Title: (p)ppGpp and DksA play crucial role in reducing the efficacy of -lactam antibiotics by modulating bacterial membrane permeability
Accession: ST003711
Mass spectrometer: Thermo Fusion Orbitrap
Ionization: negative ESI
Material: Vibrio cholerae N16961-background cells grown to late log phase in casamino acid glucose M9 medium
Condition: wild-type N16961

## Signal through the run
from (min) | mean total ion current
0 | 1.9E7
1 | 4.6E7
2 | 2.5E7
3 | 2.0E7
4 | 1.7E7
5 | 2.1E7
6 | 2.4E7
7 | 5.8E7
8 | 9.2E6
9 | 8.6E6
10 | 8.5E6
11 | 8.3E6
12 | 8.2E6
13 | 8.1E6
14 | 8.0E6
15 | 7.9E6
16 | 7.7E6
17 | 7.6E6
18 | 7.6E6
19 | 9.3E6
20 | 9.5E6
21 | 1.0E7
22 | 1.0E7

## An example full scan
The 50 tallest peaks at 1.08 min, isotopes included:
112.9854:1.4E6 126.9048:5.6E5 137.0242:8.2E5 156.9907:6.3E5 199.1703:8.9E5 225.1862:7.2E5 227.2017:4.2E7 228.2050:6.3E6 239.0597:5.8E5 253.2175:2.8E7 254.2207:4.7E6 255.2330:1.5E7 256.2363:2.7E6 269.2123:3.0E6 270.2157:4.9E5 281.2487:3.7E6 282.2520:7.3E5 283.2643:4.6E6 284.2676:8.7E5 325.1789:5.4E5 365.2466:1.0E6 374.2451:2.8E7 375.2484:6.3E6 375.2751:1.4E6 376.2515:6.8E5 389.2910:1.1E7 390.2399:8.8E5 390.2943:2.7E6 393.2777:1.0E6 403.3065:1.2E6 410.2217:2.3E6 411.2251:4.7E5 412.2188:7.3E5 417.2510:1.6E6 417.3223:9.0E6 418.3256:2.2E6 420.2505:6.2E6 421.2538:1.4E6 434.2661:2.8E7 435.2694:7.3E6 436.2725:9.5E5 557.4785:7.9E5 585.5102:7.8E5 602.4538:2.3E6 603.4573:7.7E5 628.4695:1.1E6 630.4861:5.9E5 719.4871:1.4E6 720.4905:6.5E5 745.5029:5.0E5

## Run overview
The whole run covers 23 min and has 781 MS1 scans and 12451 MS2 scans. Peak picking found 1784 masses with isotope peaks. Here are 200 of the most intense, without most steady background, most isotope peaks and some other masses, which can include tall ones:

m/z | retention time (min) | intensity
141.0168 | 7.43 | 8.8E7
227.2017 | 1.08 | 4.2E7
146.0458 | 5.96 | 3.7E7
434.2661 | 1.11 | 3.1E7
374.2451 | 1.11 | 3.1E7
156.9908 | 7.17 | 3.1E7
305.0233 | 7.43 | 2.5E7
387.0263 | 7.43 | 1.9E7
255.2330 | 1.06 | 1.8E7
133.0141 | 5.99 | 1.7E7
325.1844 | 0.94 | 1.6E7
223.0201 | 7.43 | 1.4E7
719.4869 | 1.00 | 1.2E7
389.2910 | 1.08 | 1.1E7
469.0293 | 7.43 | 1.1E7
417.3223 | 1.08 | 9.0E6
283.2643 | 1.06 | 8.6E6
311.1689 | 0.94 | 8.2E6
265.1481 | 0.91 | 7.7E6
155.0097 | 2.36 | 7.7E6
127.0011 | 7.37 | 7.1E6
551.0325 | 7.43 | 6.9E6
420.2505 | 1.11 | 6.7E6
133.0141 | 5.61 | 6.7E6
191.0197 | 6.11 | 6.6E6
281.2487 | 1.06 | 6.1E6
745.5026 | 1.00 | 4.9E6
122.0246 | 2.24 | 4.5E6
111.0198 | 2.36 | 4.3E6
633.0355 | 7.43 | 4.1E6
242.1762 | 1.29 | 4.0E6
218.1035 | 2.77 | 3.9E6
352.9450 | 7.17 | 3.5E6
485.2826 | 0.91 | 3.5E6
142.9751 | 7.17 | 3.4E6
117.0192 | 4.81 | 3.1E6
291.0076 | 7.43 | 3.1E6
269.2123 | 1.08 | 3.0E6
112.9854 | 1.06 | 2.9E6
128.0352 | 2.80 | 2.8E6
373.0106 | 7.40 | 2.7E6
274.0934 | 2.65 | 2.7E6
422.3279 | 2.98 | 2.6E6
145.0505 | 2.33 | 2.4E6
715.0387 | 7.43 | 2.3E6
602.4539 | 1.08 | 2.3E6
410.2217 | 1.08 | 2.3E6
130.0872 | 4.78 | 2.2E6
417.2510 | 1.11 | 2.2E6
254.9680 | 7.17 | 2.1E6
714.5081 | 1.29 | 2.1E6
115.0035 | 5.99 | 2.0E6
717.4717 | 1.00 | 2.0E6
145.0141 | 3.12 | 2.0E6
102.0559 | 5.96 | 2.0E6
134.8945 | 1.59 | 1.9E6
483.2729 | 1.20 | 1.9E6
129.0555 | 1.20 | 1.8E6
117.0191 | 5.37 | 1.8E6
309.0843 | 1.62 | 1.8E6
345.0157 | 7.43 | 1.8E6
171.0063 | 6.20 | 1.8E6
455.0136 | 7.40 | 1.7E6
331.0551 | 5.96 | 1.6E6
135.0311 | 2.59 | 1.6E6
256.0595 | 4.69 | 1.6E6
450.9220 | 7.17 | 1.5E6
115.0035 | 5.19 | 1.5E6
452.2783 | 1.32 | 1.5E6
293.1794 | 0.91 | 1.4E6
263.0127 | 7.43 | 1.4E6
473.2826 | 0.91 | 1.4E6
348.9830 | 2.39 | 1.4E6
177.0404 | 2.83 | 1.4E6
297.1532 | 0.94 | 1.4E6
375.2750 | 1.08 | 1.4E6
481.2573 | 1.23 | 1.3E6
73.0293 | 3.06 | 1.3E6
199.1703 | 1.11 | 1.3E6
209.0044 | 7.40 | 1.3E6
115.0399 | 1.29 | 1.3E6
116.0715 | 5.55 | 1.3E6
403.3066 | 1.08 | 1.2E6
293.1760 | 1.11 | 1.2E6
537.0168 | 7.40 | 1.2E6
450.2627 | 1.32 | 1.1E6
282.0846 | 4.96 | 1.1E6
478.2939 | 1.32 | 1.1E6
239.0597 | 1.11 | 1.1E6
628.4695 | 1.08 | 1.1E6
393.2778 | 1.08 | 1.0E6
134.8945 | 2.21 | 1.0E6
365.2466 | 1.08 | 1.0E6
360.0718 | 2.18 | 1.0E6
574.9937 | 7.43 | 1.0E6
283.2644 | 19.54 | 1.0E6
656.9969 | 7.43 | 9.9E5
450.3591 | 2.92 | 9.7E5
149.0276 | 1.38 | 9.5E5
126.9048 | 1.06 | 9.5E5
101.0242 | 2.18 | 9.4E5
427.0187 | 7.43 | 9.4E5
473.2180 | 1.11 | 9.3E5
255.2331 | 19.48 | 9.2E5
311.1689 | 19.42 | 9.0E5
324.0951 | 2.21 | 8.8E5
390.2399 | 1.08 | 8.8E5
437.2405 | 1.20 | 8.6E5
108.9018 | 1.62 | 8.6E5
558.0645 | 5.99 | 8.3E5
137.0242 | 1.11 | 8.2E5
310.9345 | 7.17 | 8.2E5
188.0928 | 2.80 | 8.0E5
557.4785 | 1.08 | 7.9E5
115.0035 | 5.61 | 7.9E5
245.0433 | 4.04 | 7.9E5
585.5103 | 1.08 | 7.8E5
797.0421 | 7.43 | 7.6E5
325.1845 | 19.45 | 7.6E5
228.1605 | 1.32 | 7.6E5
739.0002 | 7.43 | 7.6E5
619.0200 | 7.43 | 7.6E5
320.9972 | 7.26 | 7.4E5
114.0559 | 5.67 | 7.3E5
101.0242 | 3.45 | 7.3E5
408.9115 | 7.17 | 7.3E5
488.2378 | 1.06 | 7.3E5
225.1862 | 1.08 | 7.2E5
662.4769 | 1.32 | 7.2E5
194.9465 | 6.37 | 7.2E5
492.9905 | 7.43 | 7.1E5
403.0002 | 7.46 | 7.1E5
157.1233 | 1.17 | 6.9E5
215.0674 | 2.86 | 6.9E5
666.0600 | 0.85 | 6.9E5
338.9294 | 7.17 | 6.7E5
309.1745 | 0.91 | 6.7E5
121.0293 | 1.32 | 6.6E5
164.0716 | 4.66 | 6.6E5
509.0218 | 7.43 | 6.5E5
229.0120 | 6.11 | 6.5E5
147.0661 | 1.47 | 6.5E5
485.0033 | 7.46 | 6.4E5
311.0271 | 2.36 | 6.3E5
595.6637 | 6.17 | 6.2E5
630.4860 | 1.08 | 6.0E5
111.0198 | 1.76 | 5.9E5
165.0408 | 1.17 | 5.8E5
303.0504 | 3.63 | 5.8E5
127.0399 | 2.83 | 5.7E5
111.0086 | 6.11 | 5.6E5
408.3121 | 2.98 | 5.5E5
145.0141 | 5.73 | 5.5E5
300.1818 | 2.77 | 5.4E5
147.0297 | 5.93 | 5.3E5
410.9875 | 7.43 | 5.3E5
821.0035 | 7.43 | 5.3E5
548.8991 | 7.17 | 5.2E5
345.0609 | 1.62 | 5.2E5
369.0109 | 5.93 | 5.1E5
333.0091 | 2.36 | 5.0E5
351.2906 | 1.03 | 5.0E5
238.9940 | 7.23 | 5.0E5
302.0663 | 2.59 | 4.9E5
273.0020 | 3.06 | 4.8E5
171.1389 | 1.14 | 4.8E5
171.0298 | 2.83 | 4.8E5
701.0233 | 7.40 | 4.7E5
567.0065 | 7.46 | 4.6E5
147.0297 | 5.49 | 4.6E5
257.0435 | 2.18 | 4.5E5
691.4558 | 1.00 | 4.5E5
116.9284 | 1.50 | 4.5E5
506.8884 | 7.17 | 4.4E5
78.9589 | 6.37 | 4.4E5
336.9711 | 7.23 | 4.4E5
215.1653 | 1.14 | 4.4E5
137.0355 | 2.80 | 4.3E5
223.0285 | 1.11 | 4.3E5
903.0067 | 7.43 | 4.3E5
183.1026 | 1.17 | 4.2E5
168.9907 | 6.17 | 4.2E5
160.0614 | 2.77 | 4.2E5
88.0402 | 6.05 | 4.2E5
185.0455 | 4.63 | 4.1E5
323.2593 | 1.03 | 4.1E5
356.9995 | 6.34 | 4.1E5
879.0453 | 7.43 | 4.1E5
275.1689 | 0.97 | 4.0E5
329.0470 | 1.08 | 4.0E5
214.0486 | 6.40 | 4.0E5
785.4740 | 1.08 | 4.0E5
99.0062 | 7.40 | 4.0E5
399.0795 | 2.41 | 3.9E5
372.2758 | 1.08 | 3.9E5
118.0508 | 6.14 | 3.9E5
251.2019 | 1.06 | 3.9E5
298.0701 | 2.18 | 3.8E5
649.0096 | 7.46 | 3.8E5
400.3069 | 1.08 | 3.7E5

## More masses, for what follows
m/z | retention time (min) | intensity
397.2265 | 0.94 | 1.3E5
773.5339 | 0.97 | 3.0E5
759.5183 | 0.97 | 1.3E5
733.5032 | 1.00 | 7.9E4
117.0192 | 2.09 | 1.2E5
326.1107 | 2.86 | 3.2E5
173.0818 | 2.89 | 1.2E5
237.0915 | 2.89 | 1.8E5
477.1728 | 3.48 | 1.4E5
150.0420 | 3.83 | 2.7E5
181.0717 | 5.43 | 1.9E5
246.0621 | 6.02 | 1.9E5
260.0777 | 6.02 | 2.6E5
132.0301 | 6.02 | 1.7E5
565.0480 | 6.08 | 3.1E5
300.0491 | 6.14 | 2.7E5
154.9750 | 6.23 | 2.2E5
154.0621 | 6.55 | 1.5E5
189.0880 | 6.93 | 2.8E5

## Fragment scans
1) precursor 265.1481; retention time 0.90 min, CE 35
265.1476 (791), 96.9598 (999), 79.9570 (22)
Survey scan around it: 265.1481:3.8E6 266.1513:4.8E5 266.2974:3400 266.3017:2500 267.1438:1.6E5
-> Dodecyl sulfate, CCCCCCCCCCCCOS(=O)(=O)O or a close isomer (C12H26O4S, [M-H]-). (p = 0.91).
Peaks: 96.9598: HO4S-; 265.1476: precursor

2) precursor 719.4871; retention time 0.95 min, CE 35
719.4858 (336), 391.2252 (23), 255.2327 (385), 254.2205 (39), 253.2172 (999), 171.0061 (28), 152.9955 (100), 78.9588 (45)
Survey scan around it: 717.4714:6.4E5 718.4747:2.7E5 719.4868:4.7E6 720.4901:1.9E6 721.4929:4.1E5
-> phosphatidylglycerol (or its isomer BMP); PG 16:0_16:1; C38H73O10P; [M-H]-.
Peaks: 78.9588: O3P-; 152.9955: C3H6O5P-; 253.2172: C16H29O2-; 255.2327: C16H31O2-; 719.4858: precursor

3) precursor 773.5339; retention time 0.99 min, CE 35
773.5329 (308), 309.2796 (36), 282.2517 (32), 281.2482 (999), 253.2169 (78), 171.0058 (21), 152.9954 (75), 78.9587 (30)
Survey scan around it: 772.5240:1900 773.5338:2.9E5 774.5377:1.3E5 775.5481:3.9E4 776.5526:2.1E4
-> The fragments point to phosphatidylglycerol (or its isomer BMP): PG 18:1_18:1, C42H79O10P, [M-H]-.
Peaks: 152.9954: C3H6O5P-; 253.2169: C16H29O2-; 281.2482: C18H33O2-; 773.5329: precursor

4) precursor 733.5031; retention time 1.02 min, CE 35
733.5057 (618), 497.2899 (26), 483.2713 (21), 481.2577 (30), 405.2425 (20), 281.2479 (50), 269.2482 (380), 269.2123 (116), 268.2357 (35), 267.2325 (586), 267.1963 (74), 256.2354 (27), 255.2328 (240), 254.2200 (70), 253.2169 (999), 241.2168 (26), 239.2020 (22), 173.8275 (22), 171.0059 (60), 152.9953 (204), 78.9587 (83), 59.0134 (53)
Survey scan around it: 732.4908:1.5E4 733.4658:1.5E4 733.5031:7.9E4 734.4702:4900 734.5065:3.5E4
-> Level 3: PG 33:1 | C39H75O10P | [M-H]-. Sum composition; the individual chains are not resolved.
Peaks: 59.0134: C2H3O2-; 78.9587: O3P-; 152.9953: C3H6O5P-; 171.0059: C3H8O6P-; 253.2169: C16H29O2-; 255.2328: C16H31O2-; 267.1963: C16H27O3-; 267.2325: C17H31O2-; 269.2123: C16H29O3-; 269.2482: C17H33O2-; 281.2479: C18H33O2-; 733.5057: precursor

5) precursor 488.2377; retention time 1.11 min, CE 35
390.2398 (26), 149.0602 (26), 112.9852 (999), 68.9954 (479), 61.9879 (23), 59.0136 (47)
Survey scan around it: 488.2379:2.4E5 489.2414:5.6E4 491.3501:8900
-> Tentatively CC(C)(C)C(=O)Nc1cc(NC(=O)C(C)(C)C)cc(NC(=O)C(C)(C)C)c1 (C21H33N3O3, [M+CF3COO]-). Another ion of the same compound would help confirm this. (p = 0.59).
Peaks: 59.0136: C2H3O2-; 68.9954: CF3-; 112.9852: C2F3O2-

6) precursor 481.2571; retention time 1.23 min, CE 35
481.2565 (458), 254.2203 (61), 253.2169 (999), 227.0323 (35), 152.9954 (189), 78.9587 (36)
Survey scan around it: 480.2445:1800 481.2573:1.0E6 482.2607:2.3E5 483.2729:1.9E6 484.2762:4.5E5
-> LPG 16:1, C22H43O9P, [M-H]-; lysophosphatidylglycerol by its class-specific fragments. The chain is known only by its carbons and double bonds.
Peaks: 152.9954: C3H6O5P-; 253.2169: C16H29O2-; 481.2565: precursor

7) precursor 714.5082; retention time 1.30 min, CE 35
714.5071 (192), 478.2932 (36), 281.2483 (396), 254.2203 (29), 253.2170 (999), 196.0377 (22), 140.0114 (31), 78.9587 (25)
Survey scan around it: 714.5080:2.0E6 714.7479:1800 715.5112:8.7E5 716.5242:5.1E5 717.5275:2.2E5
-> phosphatidylethanolamine; PE 16:1_18:1; C39H74NO8P; [M-H]-.
Peaks: 253.2170: C16H29O2-; 281.2483: C18H33O2-; 714.5071: precursor

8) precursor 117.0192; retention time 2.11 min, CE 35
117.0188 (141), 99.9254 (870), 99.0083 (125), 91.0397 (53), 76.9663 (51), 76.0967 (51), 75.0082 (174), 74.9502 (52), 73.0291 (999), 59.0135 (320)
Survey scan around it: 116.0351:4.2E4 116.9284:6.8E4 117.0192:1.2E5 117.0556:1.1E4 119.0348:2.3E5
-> Tentatively Succinic acid, O=C(O)CCC(=O)O (C4H6O4, [M-H]-). (p = 0.63).
Peaks: 59.0135: C2H3O2-; 73.0291: C3H5O2-; 75.0082: C2H3O3-; 99.0083: C4H3O3-; 117.0188: precursor
Possible structures for C4H6O4 [M-H]- (probability): 63% Succinic acid, O=C(O)CCC(=O)O; 37% none of these

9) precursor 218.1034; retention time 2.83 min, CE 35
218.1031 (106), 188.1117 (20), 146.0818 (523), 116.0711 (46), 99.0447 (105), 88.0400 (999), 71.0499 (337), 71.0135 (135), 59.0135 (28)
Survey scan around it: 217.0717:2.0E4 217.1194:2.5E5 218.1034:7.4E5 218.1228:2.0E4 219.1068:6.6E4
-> Level 2: pantothenic acid | C9H17NO5 | [M-H]- | CC(C)(CO)C(O)C(=O)NCCC(=O)O.
Peaks: 59.0135: C2H3O2- acetate or sugar cross-ring ion; 71.0135: C3H3O2-; 71.0499: C4H7O- from *C(C)(C)CO; 88.0400: C3H6NO2-; 99.0447: C5H7O2-; 116.0711: C5H10NO2-; 146.0818: C6H12NO3- from *NC(=O)C(O)C(C)(C)CO; 218.1031: precursor

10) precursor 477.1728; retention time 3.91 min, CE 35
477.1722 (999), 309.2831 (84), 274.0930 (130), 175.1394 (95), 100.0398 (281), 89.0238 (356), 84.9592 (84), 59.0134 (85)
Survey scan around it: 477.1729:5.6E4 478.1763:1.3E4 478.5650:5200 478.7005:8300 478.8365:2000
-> Tentatively (NAG)(anNAM)-None, CC(=O)NC1C(OC2C3COC(O3)C(NC(C)=O)C2OC(C)C(=O)O)OC(CO)C(O)C1O or a related isomer (C19H30N2O12, [M-H]-). (p = 0.69).
Peaks: 59.0134: C2H3O2-; 89.0238: C3H5O3-; 100.0398: C4H6NO2-; 274.0930: C11H16NO7-; 477.1722: precursor
Possible structures (probability): 23% (NAG)(anNAM)-None, CC(=O)NC1C(OC2C3COC(O3)C(NC(C)=O)C2OC(C)C(=O)O)OC(CO)C(O)C1O as [M-H]-; 6% (NAG)(NAM)-None, CC(=O)NC1C(OC2C(CO)OC(O)C(NC(C)=O)C2OC(C)C(=O)O)OC(CO)C(O)C1O as [M-H-H2O]-; 71% none of these

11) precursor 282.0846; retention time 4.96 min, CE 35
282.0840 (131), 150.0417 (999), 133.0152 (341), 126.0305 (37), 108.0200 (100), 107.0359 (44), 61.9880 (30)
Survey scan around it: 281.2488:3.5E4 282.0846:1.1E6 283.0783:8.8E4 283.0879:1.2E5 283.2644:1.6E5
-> Guanosine, C10H13N5O5, [M-H]-, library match (level 2). SMILES Nc1nc(=O)c2ncn(C3OC(CO)C(O)C3O)c2[nH]1 No standard was run, so an isomer is possible.
Peaks: 107.0359: C4H3N4-; 108.0200: C4H2N3O-; 126.0305: C4H4N3O2-; 150.0417: C5H4N5O- from *n1cnc2c(=O)nc(N)[nH]c21; 282.0840: precursor

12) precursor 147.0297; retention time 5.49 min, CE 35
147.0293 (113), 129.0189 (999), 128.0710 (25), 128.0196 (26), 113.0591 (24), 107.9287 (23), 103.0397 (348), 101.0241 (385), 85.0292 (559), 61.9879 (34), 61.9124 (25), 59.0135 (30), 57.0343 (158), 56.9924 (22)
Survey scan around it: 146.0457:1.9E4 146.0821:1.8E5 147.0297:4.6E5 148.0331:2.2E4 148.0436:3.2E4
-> Putatively 2-Hydroxyglutaric acid (C5H8O5, [M-H]-): O=C(O)CCC(O)C(=O)O Could also be 3-Hydroxyglutaric acid (O=C(O)CC(O)CC(=O)O).
Peaks: 57.0343: C3H5O-; 85.0292: C4H5O2-; 101.0241: C4H5O3-; 103.0397: C4H7O3-; 129.0189: C5H5O4-; 147.0293: precursor

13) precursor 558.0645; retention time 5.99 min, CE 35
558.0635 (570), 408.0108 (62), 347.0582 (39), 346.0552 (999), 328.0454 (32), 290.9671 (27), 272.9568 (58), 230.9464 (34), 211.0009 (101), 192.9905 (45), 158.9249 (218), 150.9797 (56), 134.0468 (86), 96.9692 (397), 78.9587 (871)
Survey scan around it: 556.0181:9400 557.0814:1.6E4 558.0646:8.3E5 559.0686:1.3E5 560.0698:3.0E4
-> Putatively Adenosine 5'-diphosphoribose (C15H23N5O14P2, [M-H]-): Nc1ncnc2c1ncn2C1OC(COP(=O)(O)OP(=O)(O)OCC2OC(O)C(O)C2O)C(O)C1O Alternative with the same formula: Nc1ncnc2c1ncn2C1OC(COP(=O)(O)OP(=O)(O)OCC(O)C(O)C(O)C=O)C(O)C1O.
Peaks: 78.9587: O3P-; 96.9692: H2O4P-; 134.0468: C5H4N5-; 150.9797: C3H4O5P-; 211.0009: C5H8O7P-; 328.0454: C8H16N3O7P2-; 346.0552: C10H13N5O7P-; 408.0108: C10H12N5O9P2-; 558.0635: precursor

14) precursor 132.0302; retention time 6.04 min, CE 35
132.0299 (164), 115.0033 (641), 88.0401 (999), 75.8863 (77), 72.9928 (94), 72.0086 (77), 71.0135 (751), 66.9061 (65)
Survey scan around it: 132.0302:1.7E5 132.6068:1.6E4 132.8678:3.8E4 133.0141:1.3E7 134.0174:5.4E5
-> Aspartic acid, NC(CC(=O)O)C(=O)O; C4H7NO4, [M-H]-. No standard was run. (p = 0.93).
Peaks: 71.0135: C3H3O2-; 72.0086: C2H2NO2-; 72.9928: C2HO3-; 88.0401: C3H6NO2-; 115.0033: C4H3O4-; 132.0299: precursor
Possible structures for C4H7NO4 [M-H]- (probability): 93% Aspartic acid, NC(CC(=O)O)C(=O)O; 7% none of these

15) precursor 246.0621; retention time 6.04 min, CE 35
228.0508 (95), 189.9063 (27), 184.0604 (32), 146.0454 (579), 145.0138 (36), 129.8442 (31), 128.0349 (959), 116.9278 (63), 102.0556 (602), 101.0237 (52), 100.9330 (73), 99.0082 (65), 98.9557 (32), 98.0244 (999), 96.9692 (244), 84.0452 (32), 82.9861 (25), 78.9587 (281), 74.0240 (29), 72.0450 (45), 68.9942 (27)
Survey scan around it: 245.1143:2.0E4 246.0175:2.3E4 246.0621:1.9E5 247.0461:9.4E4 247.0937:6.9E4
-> Tentatively N(2)-Succinylglutamate, O=C(O)CCC(=O)NC(CCC(=O)O)C(=O)O (C9H13NO7, [M-H]-). (p = 0.57). Class: Carboxylic acids and derivatives.
Peaks: 72.0450: C3H6NO-; 98.0244: C4H4NO2-; 99.0082: C4H3O3-; 101.0237: C4H5O3-; 102.0556: C4H8NO2-; 128.0349: C5H6NO3-; 146.0454: C5H8NO4-; 228.0508: C9H10NO6-
Possible structures for C9H13NO7 [M-H]- (probability): 57% N(2)-Succinylglutamate, O=C(O)CCC(=O)NC(CCC(=O)O)C(=O)O; 43% none of these

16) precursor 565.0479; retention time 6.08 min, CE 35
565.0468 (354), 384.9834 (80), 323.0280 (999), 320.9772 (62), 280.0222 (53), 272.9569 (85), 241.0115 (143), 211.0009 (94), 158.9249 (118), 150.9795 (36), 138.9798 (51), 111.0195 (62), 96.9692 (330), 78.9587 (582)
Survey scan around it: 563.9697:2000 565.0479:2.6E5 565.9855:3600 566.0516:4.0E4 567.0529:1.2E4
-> C15H24N2O17P2, seen as [M-H]-. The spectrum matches Uridine diphosphate glucose, O=c1nc(O)ccn1C1OC(COP(=O)(O)OP(=O)(O)OC2OC(CO)C(O)C(O)C2O)C(O)C1O (MSI level 2). No standard was run, so an isomer is possible.
Peaks: 78.9587: O3P-; 96.9692: H2O4P-; 111.0195: C4H3N2O2-; 138.9798: C2H4O5P-; 150.9795: C3H4O5P-; 211.0009: C5H8O7P-; 241.0115: C6H10O8P-; 280.0222: C8H11NO8P-; 320.9772: C6H11O11P2-; 323.0280: C9H12N2O9P-; 384.9834: C9H11N2O11P2-; 565.0468: precursor

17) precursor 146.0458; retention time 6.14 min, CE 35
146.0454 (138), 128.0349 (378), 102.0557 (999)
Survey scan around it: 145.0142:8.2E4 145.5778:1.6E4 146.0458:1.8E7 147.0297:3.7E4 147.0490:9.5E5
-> glutamic acid, NC(CCC(=O)O)C(=O)O; C5H9NO4, [M-H]-. No standard was run. (p = 0.96).
Peaks: 102.0557: C4H8NO2-; 128.0349: C5H6NO3-; 146.0454: precursor
Possible structures for C5H9NO4 [M-H]- (probability): 96% glutamic acid, NC(CCC(=O)O)C(=O)O; 4% none of these

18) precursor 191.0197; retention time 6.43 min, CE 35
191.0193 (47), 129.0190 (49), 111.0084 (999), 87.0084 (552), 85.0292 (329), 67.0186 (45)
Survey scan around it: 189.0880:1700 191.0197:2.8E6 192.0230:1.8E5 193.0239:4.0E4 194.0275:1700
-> Putatively Citric acid (C6H8O7, [M-H]-): O=C(O)CC(O)(CC(=O)O)C(=O)O Isomers are not excluded.
Peaks: 85.0292: C4H5O2-; 87.0084: C3H3O3-; 111.0084: C5H3O3-; 129.0190: C5H5O4-; 191.0193: precursor

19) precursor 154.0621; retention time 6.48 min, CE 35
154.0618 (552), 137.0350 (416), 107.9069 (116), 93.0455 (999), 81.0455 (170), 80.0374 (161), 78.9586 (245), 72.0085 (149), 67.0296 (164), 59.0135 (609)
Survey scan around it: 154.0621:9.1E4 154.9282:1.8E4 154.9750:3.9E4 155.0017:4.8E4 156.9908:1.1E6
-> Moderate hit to histidine, NC(Cc1cnc[nH]1)C(=O)O; C6H9N3O2 as [M-H]-. The formula is firmer than the structure.
Peaks: 67.0296: C3H3N2-; 72.0085: C2H2NO2-; 80.0374: C4H4N2-•; 81.0455: C4H5N2-; 93.0455: C5H5N2-; 137.0350: C6H5N2O2-; 154.0618: precursor

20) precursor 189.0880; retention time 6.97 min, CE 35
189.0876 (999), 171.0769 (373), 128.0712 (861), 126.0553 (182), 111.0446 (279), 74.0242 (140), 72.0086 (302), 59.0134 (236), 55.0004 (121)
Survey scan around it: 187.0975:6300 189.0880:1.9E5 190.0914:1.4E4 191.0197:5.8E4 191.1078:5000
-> [M-H]- of C7H14N2O4. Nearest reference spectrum 2,6-diaminopimelic acid, NC(CCCC(N)C(=O)O)C(=O)O; the fit is partial, so an isomer is as likely.
Peaks: 72.0086: C2H2NO2-; 74.0242: C2H4NO2-; 111.0446: C6H7O2-; 126.0553: C6H8NO2-; 128.0712: C6H10NO2-; 171.0769: C7H11N2O3-; 189.0876: precursor

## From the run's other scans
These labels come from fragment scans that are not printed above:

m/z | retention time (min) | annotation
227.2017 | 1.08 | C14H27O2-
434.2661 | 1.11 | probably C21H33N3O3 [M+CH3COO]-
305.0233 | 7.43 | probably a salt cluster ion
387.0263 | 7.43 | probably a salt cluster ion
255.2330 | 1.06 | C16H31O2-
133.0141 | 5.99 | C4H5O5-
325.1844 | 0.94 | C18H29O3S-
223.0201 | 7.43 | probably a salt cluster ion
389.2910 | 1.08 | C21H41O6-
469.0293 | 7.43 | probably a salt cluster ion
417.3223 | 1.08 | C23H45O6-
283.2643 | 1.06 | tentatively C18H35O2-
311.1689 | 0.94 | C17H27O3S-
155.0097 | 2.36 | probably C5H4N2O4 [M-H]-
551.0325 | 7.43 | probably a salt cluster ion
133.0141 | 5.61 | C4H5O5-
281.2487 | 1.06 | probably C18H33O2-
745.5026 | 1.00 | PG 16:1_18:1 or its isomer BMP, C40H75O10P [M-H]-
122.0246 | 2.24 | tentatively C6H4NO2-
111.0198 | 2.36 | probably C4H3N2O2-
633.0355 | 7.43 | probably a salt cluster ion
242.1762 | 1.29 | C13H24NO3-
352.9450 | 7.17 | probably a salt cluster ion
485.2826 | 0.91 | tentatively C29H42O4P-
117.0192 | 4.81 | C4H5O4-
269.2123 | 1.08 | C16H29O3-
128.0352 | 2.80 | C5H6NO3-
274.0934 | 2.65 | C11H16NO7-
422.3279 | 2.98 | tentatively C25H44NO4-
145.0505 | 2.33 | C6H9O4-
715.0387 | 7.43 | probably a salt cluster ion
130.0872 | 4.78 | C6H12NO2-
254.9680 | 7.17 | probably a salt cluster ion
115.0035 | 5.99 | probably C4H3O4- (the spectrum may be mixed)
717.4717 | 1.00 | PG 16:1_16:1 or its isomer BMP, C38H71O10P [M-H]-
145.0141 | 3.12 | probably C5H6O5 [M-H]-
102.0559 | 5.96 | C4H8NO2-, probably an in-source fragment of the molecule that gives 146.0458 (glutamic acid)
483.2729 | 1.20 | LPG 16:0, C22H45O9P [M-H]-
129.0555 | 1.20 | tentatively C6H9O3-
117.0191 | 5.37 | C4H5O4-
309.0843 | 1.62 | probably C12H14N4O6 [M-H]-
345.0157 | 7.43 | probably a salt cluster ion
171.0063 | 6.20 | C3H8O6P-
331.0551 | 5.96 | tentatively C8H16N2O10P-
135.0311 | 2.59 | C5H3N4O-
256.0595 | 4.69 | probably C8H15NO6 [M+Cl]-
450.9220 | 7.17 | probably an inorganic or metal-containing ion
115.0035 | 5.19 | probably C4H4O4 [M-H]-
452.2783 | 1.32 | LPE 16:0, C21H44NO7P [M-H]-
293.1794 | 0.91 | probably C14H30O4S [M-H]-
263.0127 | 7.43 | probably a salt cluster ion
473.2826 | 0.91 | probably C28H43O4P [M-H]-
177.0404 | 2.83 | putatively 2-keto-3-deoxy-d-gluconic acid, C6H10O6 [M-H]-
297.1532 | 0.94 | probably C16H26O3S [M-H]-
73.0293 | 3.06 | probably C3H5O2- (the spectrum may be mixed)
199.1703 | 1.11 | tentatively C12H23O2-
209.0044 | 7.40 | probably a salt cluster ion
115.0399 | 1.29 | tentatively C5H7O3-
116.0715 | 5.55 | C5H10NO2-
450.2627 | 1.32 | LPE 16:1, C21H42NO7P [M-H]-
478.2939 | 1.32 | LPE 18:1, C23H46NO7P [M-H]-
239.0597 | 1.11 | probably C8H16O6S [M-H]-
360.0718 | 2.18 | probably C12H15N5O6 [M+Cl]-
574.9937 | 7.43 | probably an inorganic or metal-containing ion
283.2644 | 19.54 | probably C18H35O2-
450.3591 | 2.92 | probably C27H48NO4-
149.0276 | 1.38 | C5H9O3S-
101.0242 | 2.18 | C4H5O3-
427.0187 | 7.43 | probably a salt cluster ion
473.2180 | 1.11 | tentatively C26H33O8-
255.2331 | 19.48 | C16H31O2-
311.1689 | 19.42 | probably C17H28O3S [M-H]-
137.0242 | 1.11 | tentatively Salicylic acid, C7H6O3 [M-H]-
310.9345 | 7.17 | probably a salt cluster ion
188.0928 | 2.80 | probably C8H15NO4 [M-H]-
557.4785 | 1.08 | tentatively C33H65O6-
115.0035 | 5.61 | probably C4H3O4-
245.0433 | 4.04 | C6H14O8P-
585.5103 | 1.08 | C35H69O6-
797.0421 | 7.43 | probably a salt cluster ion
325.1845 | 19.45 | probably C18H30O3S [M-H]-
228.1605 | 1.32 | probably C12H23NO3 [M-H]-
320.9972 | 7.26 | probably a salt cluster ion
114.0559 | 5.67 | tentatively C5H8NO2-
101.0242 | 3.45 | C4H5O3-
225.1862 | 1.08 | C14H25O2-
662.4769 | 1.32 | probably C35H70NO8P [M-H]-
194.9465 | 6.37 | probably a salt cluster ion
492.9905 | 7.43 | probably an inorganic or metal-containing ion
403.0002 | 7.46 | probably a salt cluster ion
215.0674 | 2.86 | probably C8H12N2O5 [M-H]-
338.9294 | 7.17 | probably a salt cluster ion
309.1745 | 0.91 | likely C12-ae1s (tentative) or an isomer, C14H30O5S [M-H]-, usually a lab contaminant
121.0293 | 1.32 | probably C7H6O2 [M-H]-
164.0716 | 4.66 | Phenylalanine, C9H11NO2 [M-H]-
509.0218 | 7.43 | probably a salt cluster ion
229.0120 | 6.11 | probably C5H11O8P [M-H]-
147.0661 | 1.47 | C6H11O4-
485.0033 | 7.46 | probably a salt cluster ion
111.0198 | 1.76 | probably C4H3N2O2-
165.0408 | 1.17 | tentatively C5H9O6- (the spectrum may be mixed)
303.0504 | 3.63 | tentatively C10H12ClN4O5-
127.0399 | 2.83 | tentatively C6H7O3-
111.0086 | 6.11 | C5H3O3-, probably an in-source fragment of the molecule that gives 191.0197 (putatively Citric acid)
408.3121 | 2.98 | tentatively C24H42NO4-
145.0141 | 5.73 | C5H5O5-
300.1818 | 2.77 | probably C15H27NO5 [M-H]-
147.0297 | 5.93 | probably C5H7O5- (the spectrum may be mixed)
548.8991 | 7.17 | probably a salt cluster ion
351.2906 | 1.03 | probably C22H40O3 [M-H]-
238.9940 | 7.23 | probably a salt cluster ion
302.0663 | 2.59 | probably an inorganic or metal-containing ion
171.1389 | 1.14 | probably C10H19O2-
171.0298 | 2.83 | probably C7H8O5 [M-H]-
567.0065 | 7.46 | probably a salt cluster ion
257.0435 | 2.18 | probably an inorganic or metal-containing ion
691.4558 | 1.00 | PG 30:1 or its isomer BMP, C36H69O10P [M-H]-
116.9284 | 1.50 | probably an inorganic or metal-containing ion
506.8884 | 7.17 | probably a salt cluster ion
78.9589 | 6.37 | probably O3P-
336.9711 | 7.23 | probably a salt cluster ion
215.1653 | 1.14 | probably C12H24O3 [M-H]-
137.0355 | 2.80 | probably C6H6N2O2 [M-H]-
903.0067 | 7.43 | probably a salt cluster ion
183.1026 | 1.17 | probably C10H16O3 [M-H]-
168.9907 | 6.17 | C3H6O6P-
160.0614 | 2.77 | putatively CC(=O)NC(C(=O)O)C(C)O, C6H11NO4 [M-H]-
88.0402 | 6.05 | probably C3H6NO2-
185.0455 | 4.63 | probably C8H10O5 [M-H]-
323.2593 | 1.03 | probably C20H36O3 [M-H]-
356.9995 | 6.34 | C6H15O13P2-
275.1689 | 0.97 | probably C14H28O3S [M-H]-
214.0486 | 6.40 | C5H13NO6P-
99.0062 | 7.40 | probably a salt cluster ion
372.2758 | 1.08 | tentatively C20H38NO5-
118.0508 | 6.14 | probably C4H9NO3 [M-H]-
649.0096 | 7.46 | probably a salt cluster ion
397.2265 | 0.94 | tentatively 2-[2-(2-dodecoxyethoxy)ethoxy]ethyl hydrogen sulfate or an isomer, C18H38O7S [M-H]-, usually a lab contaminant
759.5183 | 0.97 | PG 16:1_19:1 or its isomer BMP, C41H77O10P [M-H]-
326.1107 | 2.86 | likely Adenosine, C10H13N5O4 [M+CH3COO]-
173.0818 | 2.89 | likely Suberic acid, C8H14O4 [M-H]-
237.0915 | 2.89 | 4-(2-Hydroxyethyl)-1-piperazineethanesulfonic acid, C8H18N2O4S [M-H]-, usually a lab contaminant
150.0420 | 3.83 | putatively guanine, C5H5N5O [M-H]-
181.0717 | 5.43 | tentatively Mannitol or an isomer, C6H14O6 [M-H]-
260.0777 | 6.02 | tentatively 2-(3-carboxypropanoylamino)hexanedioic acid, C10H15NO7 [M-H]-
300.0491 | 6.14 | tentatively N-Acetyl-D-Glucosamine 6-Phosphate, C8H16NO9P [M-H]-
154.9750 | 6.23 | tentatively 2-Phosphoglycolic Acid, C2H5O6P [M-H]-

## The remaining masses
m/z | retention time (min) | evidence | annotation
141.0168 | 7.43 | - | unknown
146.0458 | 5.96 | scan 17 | glutamic acid, C5H9NO4 [M-H]-
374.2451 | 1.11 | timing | probably [M-H]- of the molecule that gives 434.2661 (C21H33N3O3)
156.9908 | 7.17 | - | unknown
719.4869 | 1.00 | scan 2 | PG 16:0_16:1 or its isomer BMP, C38H73O10P [M-H]-
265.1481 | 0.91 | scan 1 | Dodecyl sulfate or an isomer, C12H26O4S [M-H]-, usually a lab contaminant
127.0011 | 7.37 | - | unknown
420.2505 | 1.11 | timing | probably [M+HCOO]- of the molecule that gives 434.2661 (C21H33N3O3)
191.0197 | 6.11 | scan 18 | putatively Citric acid, C6H8O7 [M-H]-
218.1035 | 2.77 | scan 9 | putatively pantothenic acid, C9H17NO5 [M-H]-
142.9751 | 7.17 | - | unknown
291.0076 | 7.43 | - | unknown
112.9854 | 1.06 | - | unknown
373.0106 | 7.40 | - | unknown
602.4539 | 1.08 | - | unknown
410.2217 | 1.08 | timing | probably [M+Cl]- of the molecule that gives 434.2661 (C21H33N3O3)
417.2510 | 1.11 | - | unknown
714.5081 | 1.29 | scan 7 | PE 16:1_18:1, C39H74NO8P [M-H]-
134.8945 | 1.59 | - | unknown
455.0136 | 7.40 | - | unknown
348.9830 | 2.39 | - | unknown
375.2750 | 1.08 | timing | probably [M+HCOO]- of the molecule that gives 389.2910 (C19H38O4)
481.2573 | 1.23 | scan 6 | LPG 16:1, C22H43O9P [M-H]-
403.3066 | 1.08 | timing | probably [M+HCOO]- of the molecule that gives 417.3223 (C21H42O4)
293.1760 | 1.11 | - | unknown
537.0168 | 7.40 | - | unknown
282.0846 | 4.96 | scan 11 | putatively Guanosine, C10H13N5O5 [M-H]-
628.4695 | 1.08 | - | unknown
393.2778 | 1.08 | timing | probably [M+Cl]- of the molecule that gives 417.3223 (C21H42O4)
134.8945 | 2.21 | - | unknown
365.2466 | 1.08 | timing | probably [M+Cl]- of the molecule that gives 389.2910 (C19H38O4)
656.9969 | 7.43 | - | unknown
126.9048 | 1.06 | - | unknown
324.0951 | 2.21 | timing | probably [M-H]- of the molecule that gives 360.0718 (C12H15N5O6)
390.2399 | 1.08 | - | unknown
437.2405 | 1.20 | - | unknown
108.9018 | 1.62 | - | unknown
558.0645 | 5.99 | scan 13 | putatively Adenosine 5'-diphosphoribose or an isomer, C15H23N5O14P2 [M-H]-
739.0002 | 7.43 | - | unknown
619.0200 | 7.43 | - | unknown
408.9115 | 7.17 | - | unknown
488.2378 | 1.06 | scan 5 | tentatively CC(C)(C)C(=O)Nc1cc(NC(=O)C(C)(C)C)cc(NC(=O)C(C)(C)C)c1, C21H33N3O3 [M+CF3COO]-, usually a lab contaminant
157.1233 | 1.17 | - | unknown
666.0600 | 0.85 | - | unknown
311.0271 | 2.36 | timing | probably [2M-H]- of the molecule that gives 155.0097 (C5H4N2O4)
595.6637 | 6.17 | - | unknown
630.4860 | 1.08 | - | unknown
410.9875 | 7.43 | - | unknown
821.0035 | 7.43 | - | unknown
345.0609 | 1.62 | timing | probably [M+Cl]- of the molecule that gives 309.0843 (C12H14N4O6)
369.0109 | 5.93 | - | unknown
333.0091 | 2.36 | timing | probably [2M+Na-2H]- of the molecule that gives 155.0097 (C5H4N2O4)
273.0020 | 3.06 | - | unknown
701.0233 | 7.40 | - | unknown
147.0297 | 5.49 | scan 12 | putatively 2-Hydroxyglutaric acid or an isomer, C5H8O5 [M-H]-
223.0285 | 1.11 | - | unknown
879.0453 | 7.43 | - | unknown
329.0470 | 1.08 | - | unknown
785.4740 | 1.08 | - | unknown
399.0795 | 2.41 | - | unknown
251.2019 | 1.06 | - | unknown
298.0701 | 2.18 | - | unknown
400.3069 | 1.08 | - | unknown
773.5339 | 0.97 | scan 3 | PG 18:1_18:1 or its isomer BMP, C42H79O10P [M-H]-
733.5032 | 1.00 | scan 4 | PG 33:1 or its isomer BMP, C39H75O10P [M-H]-
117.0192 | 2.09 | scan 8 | tentatively Succinic acid, C4H6O4 [M-H]-
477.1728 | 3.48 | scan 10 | tentatively (NAG)(anNAM)-None or an isomer, C19H30N2O12 [M-H]-
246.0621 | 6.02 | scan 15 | tentatively N(2)-Succinylglutamate, C9H13NO7 [M-H]-
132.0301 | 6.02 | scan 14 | Aspartic acid, C4H7NO4 [M-H]-
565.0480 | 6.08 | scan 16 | putatively Uridine diphosphate glucose or an isomer, C15H24N2O17P2 [M-H]-
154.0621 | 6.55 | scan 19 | tentatively histidine or an isomer, C6H9N3O2 [M-H]-
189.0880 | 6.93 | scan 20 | tentatively 2,6-diaminopimelic acid or an isomer, C7H14N2O4 [M-H]-

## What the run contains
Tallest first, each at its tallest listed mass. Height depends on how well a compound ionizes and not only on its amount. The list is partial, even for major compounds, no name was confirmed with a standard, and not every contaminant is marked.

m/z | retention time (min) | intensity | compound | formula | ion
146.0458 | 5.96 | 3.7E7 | glutamic acid | C5H9NO4 | [M-H]-
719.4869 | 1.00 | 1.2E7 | PG 16:0_16:1 or its isomer BMP | C38H73O10P | [M-H]-
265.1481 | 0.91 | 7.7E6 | Dodecyl sulfate or an isomer, usually a lab contaminant | C12H26O4S | [M-H]-
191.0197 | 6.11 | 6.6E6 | putatively Citric acid | C6H8O7 | [M-H]-
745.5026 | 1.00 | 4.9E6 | PG 16:1_18:1 or its isomer BMP | C40H75O10P | [M-H]-
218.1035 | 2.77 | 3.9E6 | putatively pantothenic acid | C9H17NO5 | [M-H]-
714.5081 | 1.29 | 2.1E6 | PE 16:1_18:1 | C39H74NO8P | [M-H]-
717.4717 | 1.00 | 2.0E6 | PG 16:1_16:1 or its isomer BMP | C38H71O10P | [M-H]-
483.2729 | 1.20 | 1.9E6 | LPG 16:0 | C22H45O9P | [M-H]-
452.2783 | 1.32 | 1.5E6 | LPE 16:0 | C21H44NO7P | [M-H]-
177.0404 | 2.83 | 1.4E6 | putatively 2-keto-3-deoxy-d-gluconic acid | C6H10O6 | [M-H]-
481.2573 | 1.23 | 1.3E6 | LPG 16:1 | C22H43O9P | [M-H]-
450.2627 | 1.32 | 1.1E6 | LPE 16:1 | C21H42NO7P | [M-H]-
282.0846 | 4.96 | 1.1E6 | putatively Guanosine | C10H13N5O5 | [M-H]-
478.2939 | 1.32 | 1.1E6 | LPE 18:1 | C23H46NO7P | [M-H]-
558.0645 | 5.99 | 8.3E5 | putatively Adenosine 5'-diphosphoribose or an isomer | C15H23N5O14P2 | [M-H]-
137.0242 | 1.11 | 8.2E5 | tentatively Salicylic acid | C7H6O3 | [M-H]-
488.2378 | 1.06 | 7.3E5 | tentatively CC(C)(C)C(=O)Nc1cc(NC(=O)C(C)(C)C)cc(NC(=O)C(C)(C)C)c1, usually a lab contaminant | C21H33N3O3 | [M+CF3COO]-
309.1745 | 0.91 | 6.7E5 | likely C12-ae1s (tentative) or an isomer, usually a lab contaminant | C14H30O5S | [M-H]-
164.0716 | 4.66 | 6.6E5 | Phenylalanine | C9H11NO2 | [M-H]-
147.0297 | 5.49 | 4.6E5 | putatively 2-Hydroxyglutaric acid or an isomer | C5H8O5 | [M-H]-
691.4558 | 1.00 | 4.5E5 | PG 30:1 or its isomer BMP | C36H69O10P | [M-H]-
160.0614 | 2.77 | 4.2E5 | putatively CC(=O)NC(C(=O)O)C(C)O | C6H11NO4 | [M-H]-
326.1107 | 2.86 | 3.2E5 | likely Adenosine | C10H13N5O4 | [M+CH3COO]-
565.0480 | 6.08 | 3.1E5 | putatively Uridine diphosphate glucose or an isomer | C15H24N2O17P2 | [M-H]-
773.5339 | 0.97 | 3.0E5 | PG 18:1_18:1 or its isomer BMP | C42H79O10P | [M-H]-
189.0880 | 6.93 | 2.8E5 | tentatively 2,6-diaminopimelic acid or an isomer | C7H14N2O4 | [M-H]-
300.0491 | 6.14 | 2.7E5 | tentatively N-Acetyl-D-Glucosamine 6-Phosphate | C8H16NO9P | [M-H]-
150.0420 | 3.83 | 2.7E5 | putatively guanine | C5H5N5O | [M-H]-
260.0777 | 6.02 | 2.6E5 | tentatively 2-(3-carboxypropanoylamino)hexanedioic acid | C10H15NO7 | [M-H]-
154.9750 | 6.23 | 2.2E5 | tentatively 2-Phosphoglycolic Acid | C2H5O6P | [M-H]-
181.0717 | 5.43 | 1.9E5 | tentatively Mannitol or an isomer | C6H14O6 | [M-H]-
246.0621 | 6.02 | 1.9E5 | tentatively N(2)-Succinylglutamate | C9H13NO7 | [M-H]-
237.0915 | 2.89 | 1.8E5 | 4-(2-Hydroxyethyl)-1-piperazineethanesulfonic acid, usually a lab contaminant | C8H18N2O4S | [M-H]-
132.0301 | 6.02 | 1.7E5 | Aspartic acid | C4H7NO4 | [M-H]-
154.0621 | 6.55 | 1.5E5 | tentatively histidine or an isomer | C6H9N3O2 | [M-H]-
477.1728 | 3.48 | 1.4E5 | tentatively (NAG)(anNAM)-None or an isomer | C19H30N2O12 | [M-H]-
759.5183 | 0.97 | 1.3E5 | PG 16:1_19:1 or its isomer BMP | C41H77O10P | [M-H]-
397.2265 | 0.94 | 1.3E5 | tentatively 2-[2-(2-dodecoxyethoxy)ethoxy]ethyl hydrogen sulfate or an isomer, usually a lab contaminant | C18H38O7S | [M-H]-
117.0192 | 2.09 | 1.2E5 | tentatively Succinic acid | C4H6O4 | [M-H]-
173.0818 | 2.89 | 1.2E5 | likely Suberic acid | C8H14O4 | [M-H]-
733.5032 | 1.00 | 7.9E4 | PG 33:1 or its isomer BMP | C39H75O10P | [M-H]-